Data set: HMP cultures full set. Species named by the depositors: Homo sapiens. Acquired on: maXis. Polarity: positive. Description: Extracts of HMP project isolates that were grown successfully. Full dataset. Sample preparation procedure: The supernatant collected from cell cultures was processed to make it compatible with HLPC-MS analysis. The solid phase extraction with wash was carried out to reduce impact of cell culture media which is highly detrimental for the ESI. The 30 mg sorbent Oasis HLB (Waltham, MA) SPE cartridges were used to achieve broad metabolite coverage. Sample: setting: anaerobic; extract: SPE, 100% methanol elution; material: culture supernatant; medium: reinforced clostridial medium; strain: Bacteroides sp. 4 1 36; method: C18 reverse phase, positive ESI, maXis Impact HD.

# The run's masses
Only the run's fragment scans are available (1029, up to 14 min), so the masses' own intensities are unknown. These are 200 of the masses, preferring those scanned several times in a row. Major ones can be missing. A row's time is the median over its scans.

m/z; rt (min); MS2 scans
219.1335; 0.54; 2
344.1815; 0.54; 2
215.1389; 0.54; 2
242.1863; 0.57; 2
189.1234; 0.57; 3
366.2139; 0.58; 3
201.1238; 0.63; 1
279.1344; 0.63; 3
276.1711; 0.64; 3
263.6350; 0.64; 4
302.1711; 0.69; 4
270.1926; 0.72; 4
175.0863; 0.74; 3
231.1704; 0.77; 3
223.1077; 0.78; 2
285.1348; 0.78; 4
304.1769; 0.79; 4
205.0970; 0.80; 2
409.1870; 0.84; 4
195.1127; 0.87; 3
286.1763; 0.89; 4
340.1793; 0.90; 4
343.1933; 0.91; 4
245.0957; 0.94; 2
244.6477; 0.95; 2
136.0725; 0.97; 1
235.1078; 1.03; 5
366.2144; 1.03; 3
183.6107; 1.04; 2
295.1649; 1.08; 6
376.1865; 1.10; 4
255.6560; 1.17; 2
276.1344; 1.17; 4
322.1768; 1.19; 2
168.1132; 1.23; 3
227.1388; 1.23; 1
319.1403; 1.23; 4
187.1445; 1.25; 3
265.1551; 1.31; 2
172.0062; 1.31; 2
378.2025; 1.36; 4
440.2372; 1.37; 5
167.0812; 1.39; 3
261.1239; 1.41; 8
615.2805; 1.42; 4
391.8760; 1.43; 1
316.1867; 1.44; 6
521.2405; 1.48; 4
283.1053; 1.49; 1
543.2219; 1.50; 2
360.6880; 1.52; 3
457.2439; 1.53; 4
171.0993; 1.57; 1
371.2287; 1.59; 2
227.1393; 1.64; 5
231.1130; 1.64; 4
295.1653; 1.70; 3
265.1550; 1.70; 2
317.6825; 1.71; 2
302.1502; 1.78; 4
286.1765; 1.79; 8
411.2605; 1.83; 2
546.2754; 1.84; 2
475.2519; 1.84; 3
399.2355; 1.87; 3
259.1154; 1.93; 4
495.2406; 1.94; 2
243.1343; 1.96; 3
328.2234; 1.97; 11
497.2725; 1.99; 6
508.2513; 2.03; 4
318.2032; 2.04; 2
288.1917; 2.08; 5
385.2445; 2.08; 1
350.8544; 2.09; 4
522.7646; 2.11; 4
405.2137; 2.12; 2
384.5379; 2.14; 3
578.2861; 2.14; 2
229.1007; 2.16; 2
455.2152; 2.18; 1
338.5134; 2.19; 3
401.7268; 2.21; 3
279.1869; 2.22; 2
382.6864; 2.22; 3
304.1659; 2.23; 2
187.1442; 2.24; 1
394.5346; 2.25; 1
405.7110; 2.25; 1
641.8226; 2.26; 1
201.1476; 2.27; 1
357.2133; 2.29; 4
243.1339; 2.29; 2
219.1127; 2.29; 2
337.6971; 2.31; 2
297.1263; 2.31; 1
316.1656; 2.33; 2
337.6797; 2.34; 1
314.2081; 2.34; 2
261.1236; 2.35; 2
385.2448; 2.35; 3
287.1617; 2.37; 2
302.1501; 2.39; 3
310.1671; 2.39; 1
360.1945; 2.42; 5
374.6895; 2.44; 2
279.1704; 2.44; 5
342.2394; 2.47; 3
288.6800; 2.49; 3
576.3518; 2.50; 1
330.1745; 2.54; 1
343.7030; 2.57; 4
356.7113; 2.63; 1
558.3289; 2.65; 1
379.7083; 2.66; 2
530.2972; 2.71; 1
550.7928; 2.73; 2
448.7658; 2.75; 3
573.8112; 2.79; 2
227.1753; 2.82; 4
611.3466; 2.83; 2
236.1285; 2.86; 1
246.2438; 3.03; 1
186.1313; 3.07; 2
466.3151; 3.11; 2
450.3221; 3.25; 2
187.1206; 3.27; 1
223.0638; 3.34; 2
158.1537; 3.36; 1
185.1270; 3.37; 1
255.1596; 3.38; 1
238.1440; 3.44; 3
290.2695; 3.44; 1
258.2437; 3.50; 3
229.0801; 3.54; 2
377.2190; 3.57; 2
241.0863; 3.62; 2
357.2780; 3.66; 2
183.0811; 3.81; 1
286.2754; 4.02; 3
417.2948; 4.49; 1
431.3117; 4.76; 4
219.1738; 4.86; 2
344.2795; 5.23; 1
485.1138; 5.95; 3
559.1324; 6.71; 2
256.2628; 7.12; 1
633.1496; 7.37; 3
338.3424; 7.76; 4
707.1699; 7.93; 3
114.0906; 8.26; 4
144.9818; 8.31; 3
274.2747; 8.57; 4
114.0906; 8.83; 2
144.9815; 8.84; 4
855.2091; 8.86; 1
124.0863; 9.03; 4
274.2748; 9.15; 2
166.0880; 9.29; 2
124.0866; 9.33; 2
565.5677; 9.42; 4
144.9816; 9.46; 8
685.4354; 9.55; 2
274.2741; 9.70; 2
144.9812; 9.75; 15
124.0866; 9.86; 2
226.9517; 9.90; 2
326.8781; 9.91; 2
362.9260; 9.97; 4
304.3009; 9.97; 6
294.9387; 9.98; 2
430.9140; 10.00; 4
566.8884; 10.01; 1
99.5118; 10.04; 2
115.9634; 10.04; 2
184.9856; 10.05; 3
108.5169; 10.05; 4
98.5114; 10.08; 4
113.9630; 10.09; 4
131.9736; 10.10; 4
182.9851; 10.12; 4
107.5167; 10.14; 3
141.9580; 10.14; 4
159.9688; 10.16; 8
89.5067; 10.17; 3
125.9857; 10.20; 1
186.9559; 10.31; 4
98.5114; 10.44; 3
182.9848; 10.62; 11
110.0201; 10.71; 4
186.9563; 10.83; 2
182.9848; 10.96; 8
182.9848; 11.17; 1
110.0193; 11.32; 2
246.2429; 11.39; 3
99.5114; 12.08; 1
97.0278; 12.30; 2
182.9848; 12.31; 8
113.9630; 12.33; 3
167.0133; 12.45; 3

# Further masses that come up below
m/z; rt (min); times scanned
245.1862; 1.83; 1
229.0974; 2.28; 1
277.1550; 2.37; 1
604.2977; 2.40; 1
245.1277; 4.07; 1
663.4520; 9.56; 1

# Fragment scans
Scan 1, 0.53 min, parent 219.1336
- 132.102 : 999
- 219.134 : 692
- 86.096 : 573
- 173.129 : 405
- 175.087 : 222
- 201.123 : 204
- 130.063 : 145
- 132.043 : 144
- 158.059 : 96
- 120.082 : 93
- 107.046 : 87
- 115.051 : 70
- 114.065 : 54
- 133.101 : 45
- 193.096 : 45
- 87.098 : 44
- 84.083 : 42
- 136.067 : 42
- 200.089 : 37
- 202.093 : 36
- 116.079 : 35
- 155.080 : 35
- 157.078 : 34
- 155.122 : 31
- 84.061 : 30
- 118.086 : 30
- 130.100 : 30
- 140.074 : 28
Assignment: Peaks explained: 201.123 C9H17N2O3+, 132.102 C6H14NO2+, 86.096 C5H12N+. [M+H]+ of C9H18N2O4; a weak lead is Serylleucine, CC(C)CC(NC(=O)C(N)CO)C(=O)O or something close to it. Estimated probability 0.57. Likely class: Carboxylic acids and derivatives.

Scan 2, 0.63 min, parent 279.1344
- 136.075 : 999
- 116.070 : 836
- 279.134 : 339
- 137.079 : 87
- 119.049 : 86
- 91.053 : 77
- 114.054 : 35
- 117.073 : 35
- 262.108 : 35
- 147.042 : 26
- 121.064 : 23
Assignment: Neutral losses: H3N (ammonia) to 262.108. Marker ions: 136.075 tyrosine immonium, 91.053 benzyl/tropylium. Neutral formula C14H18N2O4 ([M+H]+); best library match tyrosyl-proline, SMILES NC(Cc1ccc(O)cc1)C(=O)N1CCCC1C(=O)O. (Organic acids and derivatives / Carboxylic acids and derivatives)

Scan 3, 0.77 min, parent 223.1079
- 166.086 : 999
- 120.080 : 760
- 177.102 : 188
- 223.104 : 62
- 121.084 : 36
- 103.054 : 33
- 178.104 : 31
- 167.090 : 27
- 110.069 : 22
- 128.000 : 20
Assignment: The precursor loses CH2O2 (formic acid (or H2O + CO)) to 177.102. Characteristic ions: 120.080 phenylalanine immonium. Glycyl-L-phenylalanine, C11H14N2O3, [M+H]+, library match (level 2). SMILES NCC(=O)NC(Cc1ccccc1)C(=O)O. (Carboxylic acids and derivatives)

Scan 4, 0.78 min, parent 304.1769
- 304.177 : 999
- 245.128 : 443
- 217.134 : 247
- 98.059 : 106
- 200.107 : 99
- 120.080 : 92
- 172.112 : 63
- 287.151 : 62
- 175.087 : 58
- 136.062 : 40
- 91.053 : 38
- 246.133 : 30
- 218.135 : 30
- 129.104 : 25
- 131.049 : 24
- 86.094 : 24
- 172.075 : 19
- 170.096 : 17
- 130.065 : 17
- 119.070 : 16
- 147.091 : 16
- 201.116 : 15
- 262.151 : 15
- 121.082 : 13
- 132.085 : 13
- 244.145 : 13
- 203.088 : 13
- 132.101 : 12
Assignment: Likely N=C(N)NCCCC1NC(=O)C(Cc2ccccc2)NC1=O or a close isomer (C15H21N5O2, [M+H]+). Estimated probability 0.73. Likely class: Carboxylic acids and derivatives.

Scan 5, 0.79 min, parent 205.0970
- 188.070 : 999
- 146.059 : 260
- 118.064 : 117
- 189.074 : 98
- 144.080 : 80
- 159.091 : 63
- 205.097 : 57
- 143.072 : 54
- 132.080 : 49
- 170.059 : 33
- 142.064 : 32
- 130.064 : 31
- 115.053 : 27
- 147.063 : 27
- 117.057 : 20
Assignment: Losses: H3N (ammonia) to 188.070. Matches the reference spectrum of Tryptophan. Formula C11H12N2O2, ion [M+H]+, structure NC(Cc1c[nH]c2ccccc12)C(=O)O. The isomer O=C(O)CNCc1c[nH]c2ccccc12 fits about as well. Class: Indoles and derivatives.

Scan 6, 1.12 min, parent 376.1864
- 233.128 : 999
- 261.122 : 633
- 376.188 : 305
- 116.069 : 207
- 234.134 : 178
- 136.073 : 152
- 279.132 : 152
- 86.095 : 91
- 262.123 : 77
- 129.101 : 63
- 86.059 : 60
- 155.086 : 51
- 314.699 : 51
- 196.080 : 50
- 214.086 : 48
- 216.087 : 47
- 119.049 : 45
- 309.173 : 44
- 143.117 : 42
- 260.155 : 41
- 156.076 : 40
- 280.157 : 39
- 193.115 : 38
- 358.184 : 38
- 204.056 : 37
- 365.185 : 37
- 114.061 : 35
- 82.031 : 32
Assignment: Assigned product ions: 279.132 C14H19N2O4+, 261.122 C14H17N2O3+, 233.128 C13H17N2O2+, 116.069 C5H10NO2+. Likely Pro-Tyr-Pro, O=C(NC(Cc1ccc(O)cc1)C(=O)N1CCCC1C(=O)O)C1CCCN1 or a close isomer (C19H25N3O5, [M+H]+). Estimated probability 0.71.

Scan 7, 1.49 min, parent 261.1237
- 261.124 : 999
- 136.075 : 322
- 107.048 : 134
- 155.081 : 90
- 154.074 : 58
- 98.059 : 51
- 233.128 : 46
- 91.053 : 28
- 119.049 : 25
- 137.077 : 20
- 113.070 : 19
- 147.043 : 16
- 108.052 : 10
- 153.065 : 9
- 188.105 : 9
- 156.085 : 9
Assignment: Diagnostic: 136.075 tyrosine immonium, 107.048 hydroxybenzyl. C14H16N2O3, seen as [M+H]+. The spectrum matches cyclo(tyrosyl-prolyl), O=C1C(Cc2ccc(O)cc2)N=C(O)C2CCCN12 (MSI level 2). Compound class: Organic acids and derivatives > Carboxylic acids and derivatives.

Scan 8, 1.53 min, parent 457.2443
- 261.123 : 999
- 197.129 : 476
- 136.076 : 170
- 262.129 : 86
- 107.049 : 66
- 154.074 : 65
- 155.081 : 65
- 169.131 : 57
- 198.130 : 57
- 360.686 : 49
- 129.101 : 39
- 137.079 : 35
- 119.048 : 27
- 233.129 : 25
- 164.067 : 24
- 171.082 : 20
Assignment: Assigned ions: 261.123 C14H17N2O3+, 197.129 C10H17N2O2+, 136.076 C8H10NO+. [M+H]+ of C24H32N4O5; a weak lead is Mabetailiamide, CC(C)C1NC(=O)C2CCCN2C(=O)C(Cc2ccc(O)cc2)NC(=O)C2CCCN2C1=O or something close to it. Estimated probability 0.58. Likely class: Carboxylic acids and derivatives.

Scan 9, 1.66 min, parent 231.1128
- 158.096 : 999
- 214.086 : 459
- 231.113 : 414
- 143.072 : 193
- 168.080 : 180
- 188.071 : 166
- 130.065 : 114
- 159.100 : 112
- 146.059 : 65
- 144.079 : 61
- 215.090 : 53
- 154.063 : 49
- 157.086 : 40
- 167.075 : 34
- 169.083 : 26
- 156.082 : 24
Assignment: Neutral losses: H3N (ammonia) to 214.086. Neutral formula C13H14N2O2 ([M+H]+); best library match Tetrahydroharman-3-carboxylic acid, SMILES CC1NC(C(=O)O)Cc2c1[nH]c1ccccc21. Compound class: Alkaloids and derivatives / Harmala alkaloids.

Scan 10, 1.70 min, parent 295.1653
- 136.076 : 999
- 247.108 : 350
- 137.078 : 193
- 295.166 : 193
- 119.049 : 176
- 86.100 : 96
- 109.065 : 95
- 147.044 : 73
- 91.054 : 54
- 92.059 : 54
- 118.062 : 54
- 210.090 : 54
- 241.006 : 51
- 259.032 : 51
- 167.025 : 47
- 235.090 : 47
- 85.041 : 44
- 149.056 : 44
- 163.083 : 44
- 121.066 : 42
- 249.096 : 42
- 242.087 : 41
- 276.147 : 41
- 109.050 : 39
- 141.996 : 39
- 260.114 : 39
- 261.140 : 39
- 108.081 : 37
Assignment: Fragments: 136.076 C8H10NO+, 119.049 C8H7O+. Likely H-Tyr-Leu-OH, CC(C)CC(NC(=O)C(N)Cc1ccc(O)cc1)C(=O)O or a close isomer (C15H22N2O4, [M+H]+). Estimated probability 0.80. Likely class: Carboxylic acids and derivatives.

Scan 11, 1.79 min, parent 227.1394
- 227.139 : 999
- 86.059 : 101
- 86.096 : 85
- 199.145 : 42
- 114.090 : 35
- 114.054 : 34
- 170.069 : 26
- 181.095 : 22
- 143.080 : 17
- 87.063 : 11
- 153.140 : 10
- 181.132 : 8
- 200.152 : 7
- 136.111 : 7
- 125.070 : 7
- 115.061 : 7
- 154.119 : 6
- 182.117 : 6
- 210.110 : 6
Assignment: Fragment formulas: 199.145 C10H19N2O2+, 114.090 C6H12NO+, 86.096 C5H12N+, 86.059 C4H8NO+. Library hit: cyclo(L-Leu-L-4-Hyp); C11H18N2O3; [M+H]+; CC(C)CC1NC(=O)C2CC(O)CN2C1=O. Stereochemistry is not determined. Compound class: Carboxylic acids and derivatives.

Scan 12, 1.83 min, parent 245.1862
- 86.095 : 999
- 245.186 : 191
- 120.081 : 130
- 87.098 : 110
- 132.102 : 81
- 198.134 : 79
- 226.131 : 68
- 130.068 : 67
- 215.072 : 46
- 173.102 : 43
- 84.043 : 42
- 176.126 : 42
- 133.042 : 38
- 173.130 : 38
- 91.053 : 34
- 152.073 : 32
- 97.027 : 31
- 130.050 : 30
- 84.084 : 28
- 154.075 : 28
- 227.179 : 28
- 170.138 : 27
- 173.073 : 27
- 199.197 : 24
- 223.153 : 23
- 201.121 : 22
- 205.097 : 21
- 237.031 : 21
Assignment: Fragment formulas: 176.126 C8H18NO3+, 132.102 C6H14NO2+, 120.081 C8H10N+, 86.095 C5H12N+. Likely H-Ile-Leu-OH, CCC(C)C(N)C(=O)NC(CC(C)C)C(=O)O or a close isomer (C12H24N2O3, [M+H]+). Estimated probability 0.75. Likely class: Carboxylic acids and derivatives.

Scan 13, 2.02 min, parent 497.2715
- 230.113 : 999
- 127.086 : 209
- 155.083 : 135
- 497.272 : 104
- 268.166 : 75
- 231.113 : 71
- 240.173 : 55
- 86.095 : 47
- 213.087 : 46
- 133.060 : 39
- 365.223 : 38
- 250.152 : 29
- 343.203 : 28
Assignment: Peaks explained: 240.173 C17H22N+, 231.113 C13H15N2O2+, 230.113 C9H16N3O4+, 127.086 C6H11N2O+. [M+H]+ of C22H36N6O7; a weak lead is CCC(C)C(NC(=O)C1CCCN1C(=O)CN)C(=O)N1CCCC1C(=O)NC(CC(N)=O)C(=O)O or something close to it. Estimated probability 0.52. Likely class: Polypeptides.

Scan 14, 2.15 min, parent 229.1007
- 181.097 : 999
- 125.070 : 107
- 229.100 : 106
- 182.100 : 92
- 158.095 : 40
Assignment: Fragment formulas: 181.097 C9H13N2O2+, 125.070 C6H9N2O+. [M+H]+ of C10H16N2O2S; a weak lead is cyclo(methionylpropyl), CSCCC1NC(=O)C2CCCN2C1=O or something close to it. Estimated probability 0.59.

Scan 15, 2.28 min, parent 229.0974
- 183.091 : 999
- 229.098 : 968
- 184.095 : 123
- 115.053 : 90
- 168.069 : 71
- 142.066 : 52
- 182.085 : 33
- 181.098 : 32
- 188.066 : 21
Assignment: [M+H]+ of C13H12N2O2; best candidate, uncertain: CC1=NC(C(=O)O)Cc2c1[nH]c1ccccc21. A better scan would help confirm this. Estimated probability 0.56.
Ranked candidates for C13H12N2O2 [M+H]+: CC1=NC(C(=O)O)Cc2c1[nH]c1ccccc21: 0.56 | not listed: 0.44

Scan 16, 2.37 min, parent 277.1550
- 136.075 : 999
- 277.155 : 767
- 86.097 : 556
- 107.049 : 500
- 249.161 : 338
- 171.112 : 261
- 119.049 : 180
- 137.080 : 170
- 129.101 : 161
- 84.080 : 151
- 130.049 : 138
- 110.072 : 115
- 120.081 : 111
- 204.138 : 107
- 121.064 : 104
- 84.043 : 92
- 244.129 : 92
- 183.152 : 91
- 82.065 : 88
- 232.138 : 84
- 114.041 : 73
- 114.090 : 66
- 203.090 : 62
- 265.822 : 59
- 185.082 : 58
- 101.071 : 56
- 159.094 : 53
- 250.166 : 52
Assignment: Assigned product ions: 136.075 C8H10NO+, 107.049 C7H7O+, 86.097 C5H12N+. Formula C15H20N2O3, ion [M+H]+. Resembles Cyclo(Tyr-Leu) (CC(C)CC1NC(=O)C(Cc2ccc(O)cc2)NC1=O) but not peak for peak; possibly an isomer. (Organic acids and derivatives / Carboxylic acids and derivatives)

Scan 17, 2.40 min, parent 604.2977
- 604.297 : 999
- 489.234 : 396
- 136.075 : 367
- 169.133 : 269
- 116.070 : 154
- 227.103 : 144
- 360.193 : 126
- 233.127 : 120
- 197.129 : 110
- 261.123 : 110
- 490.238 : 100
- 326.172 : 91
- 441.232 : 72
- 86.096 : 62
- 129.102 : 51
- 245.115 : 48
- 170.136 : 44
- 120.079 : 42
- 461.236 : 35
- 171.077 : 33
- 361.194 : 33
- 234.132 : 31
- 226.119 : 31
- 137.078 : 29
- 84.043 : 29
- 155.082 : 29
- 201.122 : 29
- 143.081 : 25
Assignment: Likely beta-casochemotide-1, CC(C)C(NC(=O)C1CCCN1C(=O)C(N)Cc1ccc(O)cc1)C(=O)NC(CCC(=O)O)C(=O)N1CCCC1C(=O)O or a close isomer (C29H41N5O9, [M+H]+). Estimated probability 0.76. Likely class: Polypeptides.

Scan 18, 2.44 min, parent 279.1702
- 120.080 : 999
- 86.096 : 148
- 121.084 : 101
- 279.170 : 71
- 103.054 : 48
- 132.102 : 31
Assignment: Assigned product ions: 120.080 C8H10N+, 86.096 C5H12N+. Level 2: H-Phe-Leu-OH | C15H22N2O3 | [M+H]+ | c1ccc(CC(N)C(=O)NC(CC(C)C)C(=O)O)cc1 Ambiguous: Phenylalanylisoleucine (CCC(C)C(NC(=O)C(N)Cc1ccccc1)C(=O)O) fits too. Compound class: Organic acids and derivatives > Carboxylic acids and derivatives.

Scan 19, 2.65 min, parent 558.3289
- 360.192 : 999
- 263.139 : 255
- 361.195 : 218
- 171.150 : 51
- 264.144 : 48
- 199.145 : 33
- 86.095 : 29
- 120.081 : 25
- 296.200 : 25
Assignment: Assigned ions: 360.192 C19H26N3O4+, 263.139 C14H19N2O3+. Likely CC(C)C(N)C(=O)NC(C(=O)N1CCCC1C(=O)N1CCCC1C(=O)NC(Cc1ccccc1)C(=O)O)C(C)C or a close isomer (C29H43N5O6, [M+H]+). Estimated probability 0.78. Likely class: Polypeptides.

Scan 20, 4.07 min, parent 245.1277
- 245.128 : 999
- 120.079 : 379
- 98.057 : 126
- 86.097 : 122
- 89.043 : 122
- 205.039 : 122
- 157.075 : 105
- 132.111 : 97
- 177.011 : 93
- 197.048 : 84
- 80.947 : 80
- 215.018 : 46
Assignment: Fragment formulas: 157.075 C10H9N2+, 120.079 C8H10N+, 86.097 C5H12N+. [M+H]+ of C14H16N2O2; a weak lead is cyclo(L-Phe-D-Pro), O=C1NC(Cc2ccccc2)C(=O)N2CCCC12 or something close to it.

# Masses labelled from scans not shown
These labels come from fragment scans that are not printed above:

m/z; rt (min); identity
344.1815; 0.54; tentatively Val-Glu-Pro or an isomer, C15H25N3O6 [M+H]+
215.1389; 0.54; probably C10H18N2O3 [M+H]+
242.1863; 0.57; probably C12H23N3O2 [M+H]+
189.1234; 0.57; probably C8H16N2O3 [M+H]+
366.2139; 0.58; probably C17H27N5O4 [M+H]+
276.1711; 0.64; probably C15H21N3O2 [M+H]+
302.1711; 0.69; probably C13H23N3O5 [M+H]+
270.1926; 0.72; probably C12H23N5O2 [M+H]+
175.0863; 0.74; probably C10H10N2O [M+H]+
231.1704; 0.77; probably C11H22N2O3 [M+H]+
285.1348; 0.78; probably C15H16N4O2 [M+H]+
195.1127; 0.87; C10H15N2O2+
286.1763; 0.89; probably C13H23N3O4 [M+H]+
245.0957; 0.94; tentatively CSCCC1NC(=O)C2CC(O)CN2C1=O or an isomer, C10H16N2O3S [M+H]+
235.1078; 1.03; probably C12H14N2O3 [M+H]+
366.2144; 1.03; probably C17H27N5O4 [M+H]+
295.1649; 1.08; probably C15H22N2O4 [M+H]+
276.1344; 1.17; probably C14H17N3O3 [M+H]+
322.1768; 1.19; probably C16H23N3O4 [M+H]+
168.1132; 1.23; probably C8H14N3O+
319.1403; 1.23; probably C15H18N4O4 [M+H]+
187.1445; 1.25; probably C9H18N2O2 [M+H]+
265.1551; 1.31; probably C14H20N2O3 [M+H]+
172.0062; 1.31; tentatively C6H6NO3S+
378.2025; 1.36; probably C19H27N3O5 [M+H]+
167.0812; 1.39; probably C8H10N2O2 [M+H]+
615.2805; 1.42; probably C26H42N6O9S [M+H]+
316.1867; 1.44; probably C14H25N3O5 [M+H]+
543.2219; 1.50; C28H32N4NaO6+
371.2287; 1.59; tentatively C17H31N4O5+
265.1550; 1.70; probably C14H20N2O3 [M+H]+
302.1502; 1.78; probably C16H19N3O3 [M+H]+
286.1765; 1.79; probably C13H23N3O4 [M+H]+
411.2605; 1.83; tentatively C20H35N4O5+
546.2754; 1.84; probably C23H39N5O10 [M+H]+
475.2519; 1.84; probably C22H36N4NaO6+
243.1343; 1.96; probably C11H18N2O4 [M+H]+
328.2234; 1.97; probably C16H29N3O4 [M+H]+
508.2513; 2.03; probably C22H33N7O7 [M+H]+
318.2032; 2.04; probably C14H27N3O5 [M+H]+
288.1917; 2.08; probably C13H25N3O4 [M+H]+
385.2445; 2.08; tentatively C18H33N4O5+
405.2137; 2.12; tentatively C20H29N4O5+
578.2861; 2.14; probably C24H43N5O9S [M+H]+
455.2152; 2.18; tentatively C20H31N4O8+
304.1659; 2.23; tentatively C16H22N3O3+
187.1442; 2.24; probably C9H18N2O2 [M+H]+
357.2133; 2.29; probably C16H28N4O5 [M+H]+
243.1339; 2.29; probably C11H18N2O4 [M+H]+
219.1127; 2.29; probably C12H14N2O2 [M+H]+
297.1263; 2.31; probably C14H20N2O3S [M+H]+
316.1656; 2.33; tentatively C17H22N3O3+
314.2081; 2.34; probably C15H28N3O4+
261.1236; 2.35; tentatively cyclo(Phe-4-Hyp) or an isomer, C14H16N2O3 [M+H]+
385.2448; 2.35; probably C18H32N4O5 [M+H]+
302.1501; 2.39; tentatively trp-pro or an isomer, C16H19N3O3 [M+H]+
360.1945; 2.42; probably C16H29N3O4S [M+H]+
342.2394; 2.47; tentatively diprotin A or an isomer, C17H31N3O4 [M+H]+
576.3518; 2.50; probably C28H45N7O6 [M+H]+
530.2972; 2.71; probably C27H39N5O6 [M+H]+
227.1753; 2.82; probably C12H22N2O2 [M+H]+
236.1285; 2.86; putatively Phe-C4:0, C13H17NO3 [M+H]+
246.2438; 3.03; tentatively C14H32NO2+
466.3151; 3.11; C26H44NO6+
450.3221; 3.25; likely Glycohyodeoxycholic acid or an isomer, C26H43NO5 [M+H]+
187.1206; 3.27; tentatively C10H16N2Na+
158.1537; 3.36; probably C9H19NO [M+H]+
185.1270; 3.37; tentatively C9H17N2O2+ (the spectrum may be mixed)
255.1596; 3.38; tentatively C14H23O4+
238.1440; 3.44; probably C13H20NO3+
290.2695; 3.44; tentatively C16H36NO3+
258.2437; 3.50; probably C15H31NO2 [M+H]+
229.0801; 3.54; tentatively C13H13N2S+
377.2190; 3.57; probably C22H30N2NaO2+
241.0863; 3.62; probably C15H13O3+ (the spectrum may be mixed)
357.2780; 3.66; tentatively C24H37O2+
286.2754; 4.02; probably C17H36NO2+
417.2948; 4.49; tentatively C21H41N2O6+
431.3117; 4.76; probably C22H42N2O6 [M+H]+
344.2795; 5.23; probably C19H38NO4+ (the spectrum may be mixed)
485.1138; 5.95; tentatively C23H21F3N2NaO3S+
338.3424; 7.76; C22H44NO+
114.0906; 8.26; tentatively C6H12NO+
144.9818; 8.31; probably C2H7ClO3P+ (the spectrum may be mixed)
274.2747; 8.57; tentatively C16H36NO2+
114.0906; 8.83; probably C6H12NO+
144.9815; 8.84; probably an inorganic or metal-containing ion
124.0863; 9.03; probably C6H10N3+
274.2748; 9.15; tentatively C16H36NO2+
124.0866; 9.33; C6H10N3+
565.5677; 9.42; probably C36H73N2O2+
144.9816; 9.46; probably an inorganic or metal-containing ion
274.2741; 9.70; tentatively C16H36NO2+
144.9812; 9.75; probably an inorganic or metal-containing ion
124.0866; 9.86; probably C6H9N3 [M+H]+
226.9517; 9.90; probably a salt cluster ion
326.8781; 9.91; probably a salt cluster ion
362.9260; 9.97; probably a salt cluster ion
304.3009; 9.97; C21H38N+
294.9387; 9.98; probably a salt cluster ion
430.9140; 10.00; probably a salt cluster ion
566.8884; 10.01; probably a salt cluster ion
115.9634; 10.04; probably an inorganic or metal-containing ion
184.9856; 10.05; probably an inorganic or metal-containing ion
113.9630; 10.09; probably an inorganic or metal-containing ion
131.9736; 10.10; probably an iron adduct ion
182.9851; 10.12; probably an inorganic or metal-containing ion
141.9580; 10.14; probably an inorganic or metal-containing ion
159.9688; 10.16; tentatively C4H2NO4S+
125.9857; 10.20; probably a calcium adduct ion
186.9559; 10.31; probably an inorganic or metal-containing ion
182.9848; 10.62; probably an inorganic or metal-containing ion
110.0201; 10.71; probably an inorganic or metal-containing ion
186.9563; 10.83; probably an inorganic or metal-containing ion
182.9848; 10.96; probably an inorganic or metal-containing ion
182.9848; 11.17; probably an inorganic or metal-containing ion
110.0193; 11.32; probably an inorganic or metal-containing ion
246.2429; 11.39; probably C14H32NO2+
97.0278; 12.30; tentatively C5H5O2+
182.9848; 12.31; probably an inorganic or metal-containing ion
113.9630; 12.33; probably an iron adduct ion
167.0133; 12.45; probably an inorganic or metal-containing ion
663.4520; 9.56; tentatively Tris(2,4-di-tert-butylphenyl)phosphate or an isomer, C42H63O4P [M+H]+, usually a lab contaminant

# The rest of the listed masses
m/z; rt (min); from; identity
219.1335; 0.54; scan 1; tentatively Serylleucine or an isomer, C9H18N2O4 [M+H]+
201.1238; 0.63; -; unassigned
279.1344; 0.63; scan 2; putatively tyrosyl-proline, C14H18N2O4 [M+H]+
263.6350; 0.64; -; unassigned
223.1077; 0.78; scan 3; putatively Glycyl-L-phenylalanine, C11H14N2O3 [M+H]+
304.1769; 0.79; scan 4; likely N=C(N)NCCCC1NC(=O)C(Cc2ccccc2)NC1=O or an isomer, C15H21N5O2 [M+H]+
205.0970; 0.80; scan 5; putatively Tryptophan or an isomer, C11H12N2O2 [M+H]+
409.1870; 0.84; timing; probably [2M+H]+ of the molecule that gives 205.0970 (putatively Tryptophan or an isomer)
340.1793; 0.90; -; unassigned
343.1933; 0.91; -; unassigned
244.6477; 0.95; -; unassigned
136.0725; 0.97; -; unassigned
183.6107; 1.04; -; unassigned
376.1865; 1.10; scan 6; likely Pro-Tyr-Pro or an isomer, C19H25N3O5 [M+H]+
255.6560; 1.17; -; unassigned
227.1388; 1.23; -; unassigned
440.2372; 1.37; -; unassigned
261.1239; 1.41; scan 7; putatively cyclo(tyrosyl-prolyl), C14H16N2O3 [M+H]+
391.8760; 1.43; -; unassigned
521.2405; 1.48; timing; probably [2M+H]+ of the molecule that gives 261.1239 (putatively cyclo(tyrosyl-prolyl))
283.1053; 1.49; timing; probably [M+Na]+ of the molecule that gives 261.1239 (putatively cyclo(tyrosyl-prolyl))
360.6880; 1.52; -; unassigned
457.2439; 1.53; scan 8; tentatively Mabetailiamide or an isomer, C24H32N4O5 [M+H]+
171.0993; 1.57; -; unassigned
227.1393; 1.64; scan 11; putatively cyclo(L-Leu-L-4-Hyp) or an isomer, C11H18N2O3 [M+H]+
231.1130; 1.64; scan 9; putatively Tetrahydroharman-3-carboxylic acid, C13H14N2O2 [M+H]+
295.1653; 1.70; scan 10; likely H-Tyr-Leu-OH or an isomer, C15H22N2O4 [M+H]+
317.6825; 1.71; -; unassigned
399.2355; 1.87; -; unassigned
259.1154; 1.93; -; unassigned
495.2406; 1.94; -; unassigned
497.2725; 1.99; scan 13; tentatively CCC(C)C(NC(=O)C1CCCN1C(=O)CN)C(=O)N1CCCC1C(=O)NC(CC(N)=O)C(=O)O or an isomer, C22H36N6O7 [M+H]+
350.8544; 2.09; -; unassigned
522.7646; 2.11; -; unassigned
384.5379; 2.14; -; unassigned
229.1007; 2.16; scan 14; tentatively cyclo(methionylpropyl) or an isomer, C10H16N2O2S [M+H]+
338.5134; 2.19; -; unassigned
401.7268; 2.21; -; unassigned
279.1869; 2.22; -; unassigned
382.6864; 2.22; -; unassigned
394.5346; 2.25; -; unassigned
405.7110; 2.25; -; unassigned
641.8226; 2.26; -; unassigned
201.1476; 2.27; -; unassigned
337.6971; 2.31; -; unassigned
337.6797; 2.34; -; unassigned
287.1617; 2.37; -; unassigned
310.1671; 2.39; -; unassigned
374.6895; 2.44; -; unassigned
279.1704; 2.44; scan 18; putatively H-Phe-Leu-OH or an isomer, C15H22N2O3 [M+H]+
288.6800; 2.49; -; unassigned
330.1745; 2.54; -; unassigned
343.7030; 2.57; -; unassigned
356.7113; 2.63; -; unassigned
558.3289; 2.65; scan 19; likely CC(C)C(N)C(=O)NC(C(=O)N1CCCC1C(=O)N1CCCC1C(=O)NC(Cc1ccccc1)C(=O)O)C(C)C or an isomer, C29H43N5O6 [M+H]+
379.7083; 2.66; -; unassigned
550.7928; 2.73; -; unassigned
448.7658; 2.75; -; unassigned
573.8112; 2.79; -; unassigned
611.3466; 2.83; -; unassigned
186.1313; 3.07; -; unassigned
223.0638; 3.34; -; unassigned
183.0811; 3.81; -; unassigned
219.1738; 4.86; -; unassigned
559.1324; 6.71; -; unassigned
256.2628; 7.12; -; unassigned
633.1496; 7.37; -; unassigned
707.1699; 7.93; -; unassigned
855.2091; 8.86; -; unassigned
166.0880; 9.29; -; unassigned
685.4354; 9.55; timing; probably [M+Na]+ of the molecule that gives 663.4520 (tentatively Tris(2,4-di-tert-butylphenyl)phosphate or an isomer), usually a lab contaminant
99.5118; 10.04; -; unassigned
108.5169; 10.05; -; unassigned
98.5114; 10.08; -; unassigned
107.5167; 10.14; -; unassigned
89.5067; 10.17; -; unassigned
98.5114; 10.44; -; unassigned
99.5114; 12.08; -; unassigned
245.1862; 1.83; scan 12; likely H-Ile-Leu-OH or an isomer, C12H24N2O3 [M+H]+
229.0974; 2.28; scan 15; tentatively CC1=NC(C(=O)O)Cc2c1[nH]c1ccccc21, C13H12N2O2 [M+H]+
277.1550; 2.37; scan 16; tentatively Cyclo(Tyr-Leu) or an isomer, C15H20N2O3 [M+H]+
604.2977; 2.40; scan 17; likely beta-casochemotide-1 or an isomer, C29H41N5O9 [M+H]+
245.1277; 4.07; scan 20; tentatively cyclo(L-Phe-D-Pro) or an isomer, C14H16N2O2 [M+H]+

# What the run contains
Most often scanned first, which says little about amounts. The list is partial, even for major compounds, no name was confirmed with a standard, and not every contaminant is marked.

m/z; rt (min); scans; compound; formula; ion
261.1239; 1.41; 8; putatively cyclo(tyrosyl-prolyl); C14H16N2O3; [M+H]+
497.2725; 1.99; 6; tentatively CCC(C)C(NC(=O)C1CCCN1C(=O)CN)C(=O)N1CCCC1C(=O)NC(CC(N)=O)C(=O)O or an isomer; C22H36N6O7; [M+H]+
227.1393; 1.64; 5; putatively cyclo(L-Leu-L-4-Hyp) or an isomer; C11H18N2O3; [M+H]+
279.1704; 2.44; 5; putatively H-Phe-Leu-OH or an isomer; C15H22N2O3; [M+H]+
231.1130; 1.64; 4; putatively Tetrahydroharman-3-carboxylic acid; C13H14N2O2; [M+H]+
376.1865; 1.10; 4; likely Pro-Tyr-Pro or an isomer; C19H25N3O5; [M+H]+
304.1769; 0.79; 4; likely N=C(N)NCCCC1NC(=O)C(Cc2ccccc2)NC1=O or an isomer; C15H21N5O2; [M+H]+
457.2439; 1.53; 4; tentatively Mabetailiamide or an isomer; C24H32N4O5; [M+H]+
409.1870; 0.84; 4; putatively Tryptophan or an isomer; C11H12N2O2; probably [2M+H]+
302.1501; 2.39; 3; tentatively trp-pro or an isomer; C16H19N3O3; [M+H]+
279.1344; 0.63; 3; putatively tyrosyl-proline; C14H18N2O4; [M+H]+
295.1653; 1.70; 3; likely H-Tyr-Leu-OH or an isomer; C15H22N2O4; [M+H]+
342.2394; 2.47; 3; tentatively diprotin A or an isomer; C17H31N3O4; [M+H]+
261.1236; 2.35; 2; tentatively cyclo(Phe-4-Hyp) or an isomer; C14H16N2O3; [M+H]+
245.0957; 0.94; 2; tentatively CSCCC1NC(=O)C2CC(O)CN2C1=O or an isomer; C10H16N2O3S; [M+H]+
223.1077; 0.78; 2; putatively Glycyl-L-phenylalanine; C11H14N2O3; [M+H]+
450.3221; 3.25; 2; likely Glycohyodeoxycholic acid or an isomer; C26H43NO5; [M+H]+
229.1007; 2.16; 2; tentatively cyclo(methionylpropyl) or an isomer; C10H16N2O2S; [M+H]+
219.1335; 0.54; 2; tentatively Serylleucine or an isomer; C9H18N2O4; [M+H]+
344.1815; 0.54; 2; tentatively Val-Glu-Pro or an isomer; C15H25N3O6; [M+H]+
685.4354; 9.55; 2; tentatively Tris(2,4-di-tert-butylphenyl)phosphate or an isomer, usually a lab contaminant; C42H63O4P; probably [M+Na]+
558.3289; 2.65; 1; likely CC(C)C(N)C(=O)NC(C(=O)N1CCCC1C(=O)N1CCCC1C(=O)NC(Cc1ccccc1)C(=O)O)C(C)C or an isomer; C29H43N5O6; [M+H]+
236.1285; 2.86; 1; putatively Phe-C4:0; C13H17NO3; [M+H]+
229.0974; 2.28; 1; tentatively CC1=NC(C(=O)O)Cc2c1[nH]c1ccccc21; C13H12N2O2; [M+H]+
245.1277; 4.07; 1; tentatively cyclo(L-Phe-D-Pro) or an isomer; C14H16N2O2; [M+H]+
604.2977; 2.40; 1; likely beta-casochemotide-1 or an isomer; C29H41N5O9; [M+H]+
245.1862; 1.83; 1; likely H-Ile-Leu-OH or an isomer; C12H24N2O3; [M+H]+
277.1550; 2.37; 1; tentatively Cyclo(Tyr-Leu) or an isomer; C15H20N2O3; [M+H]+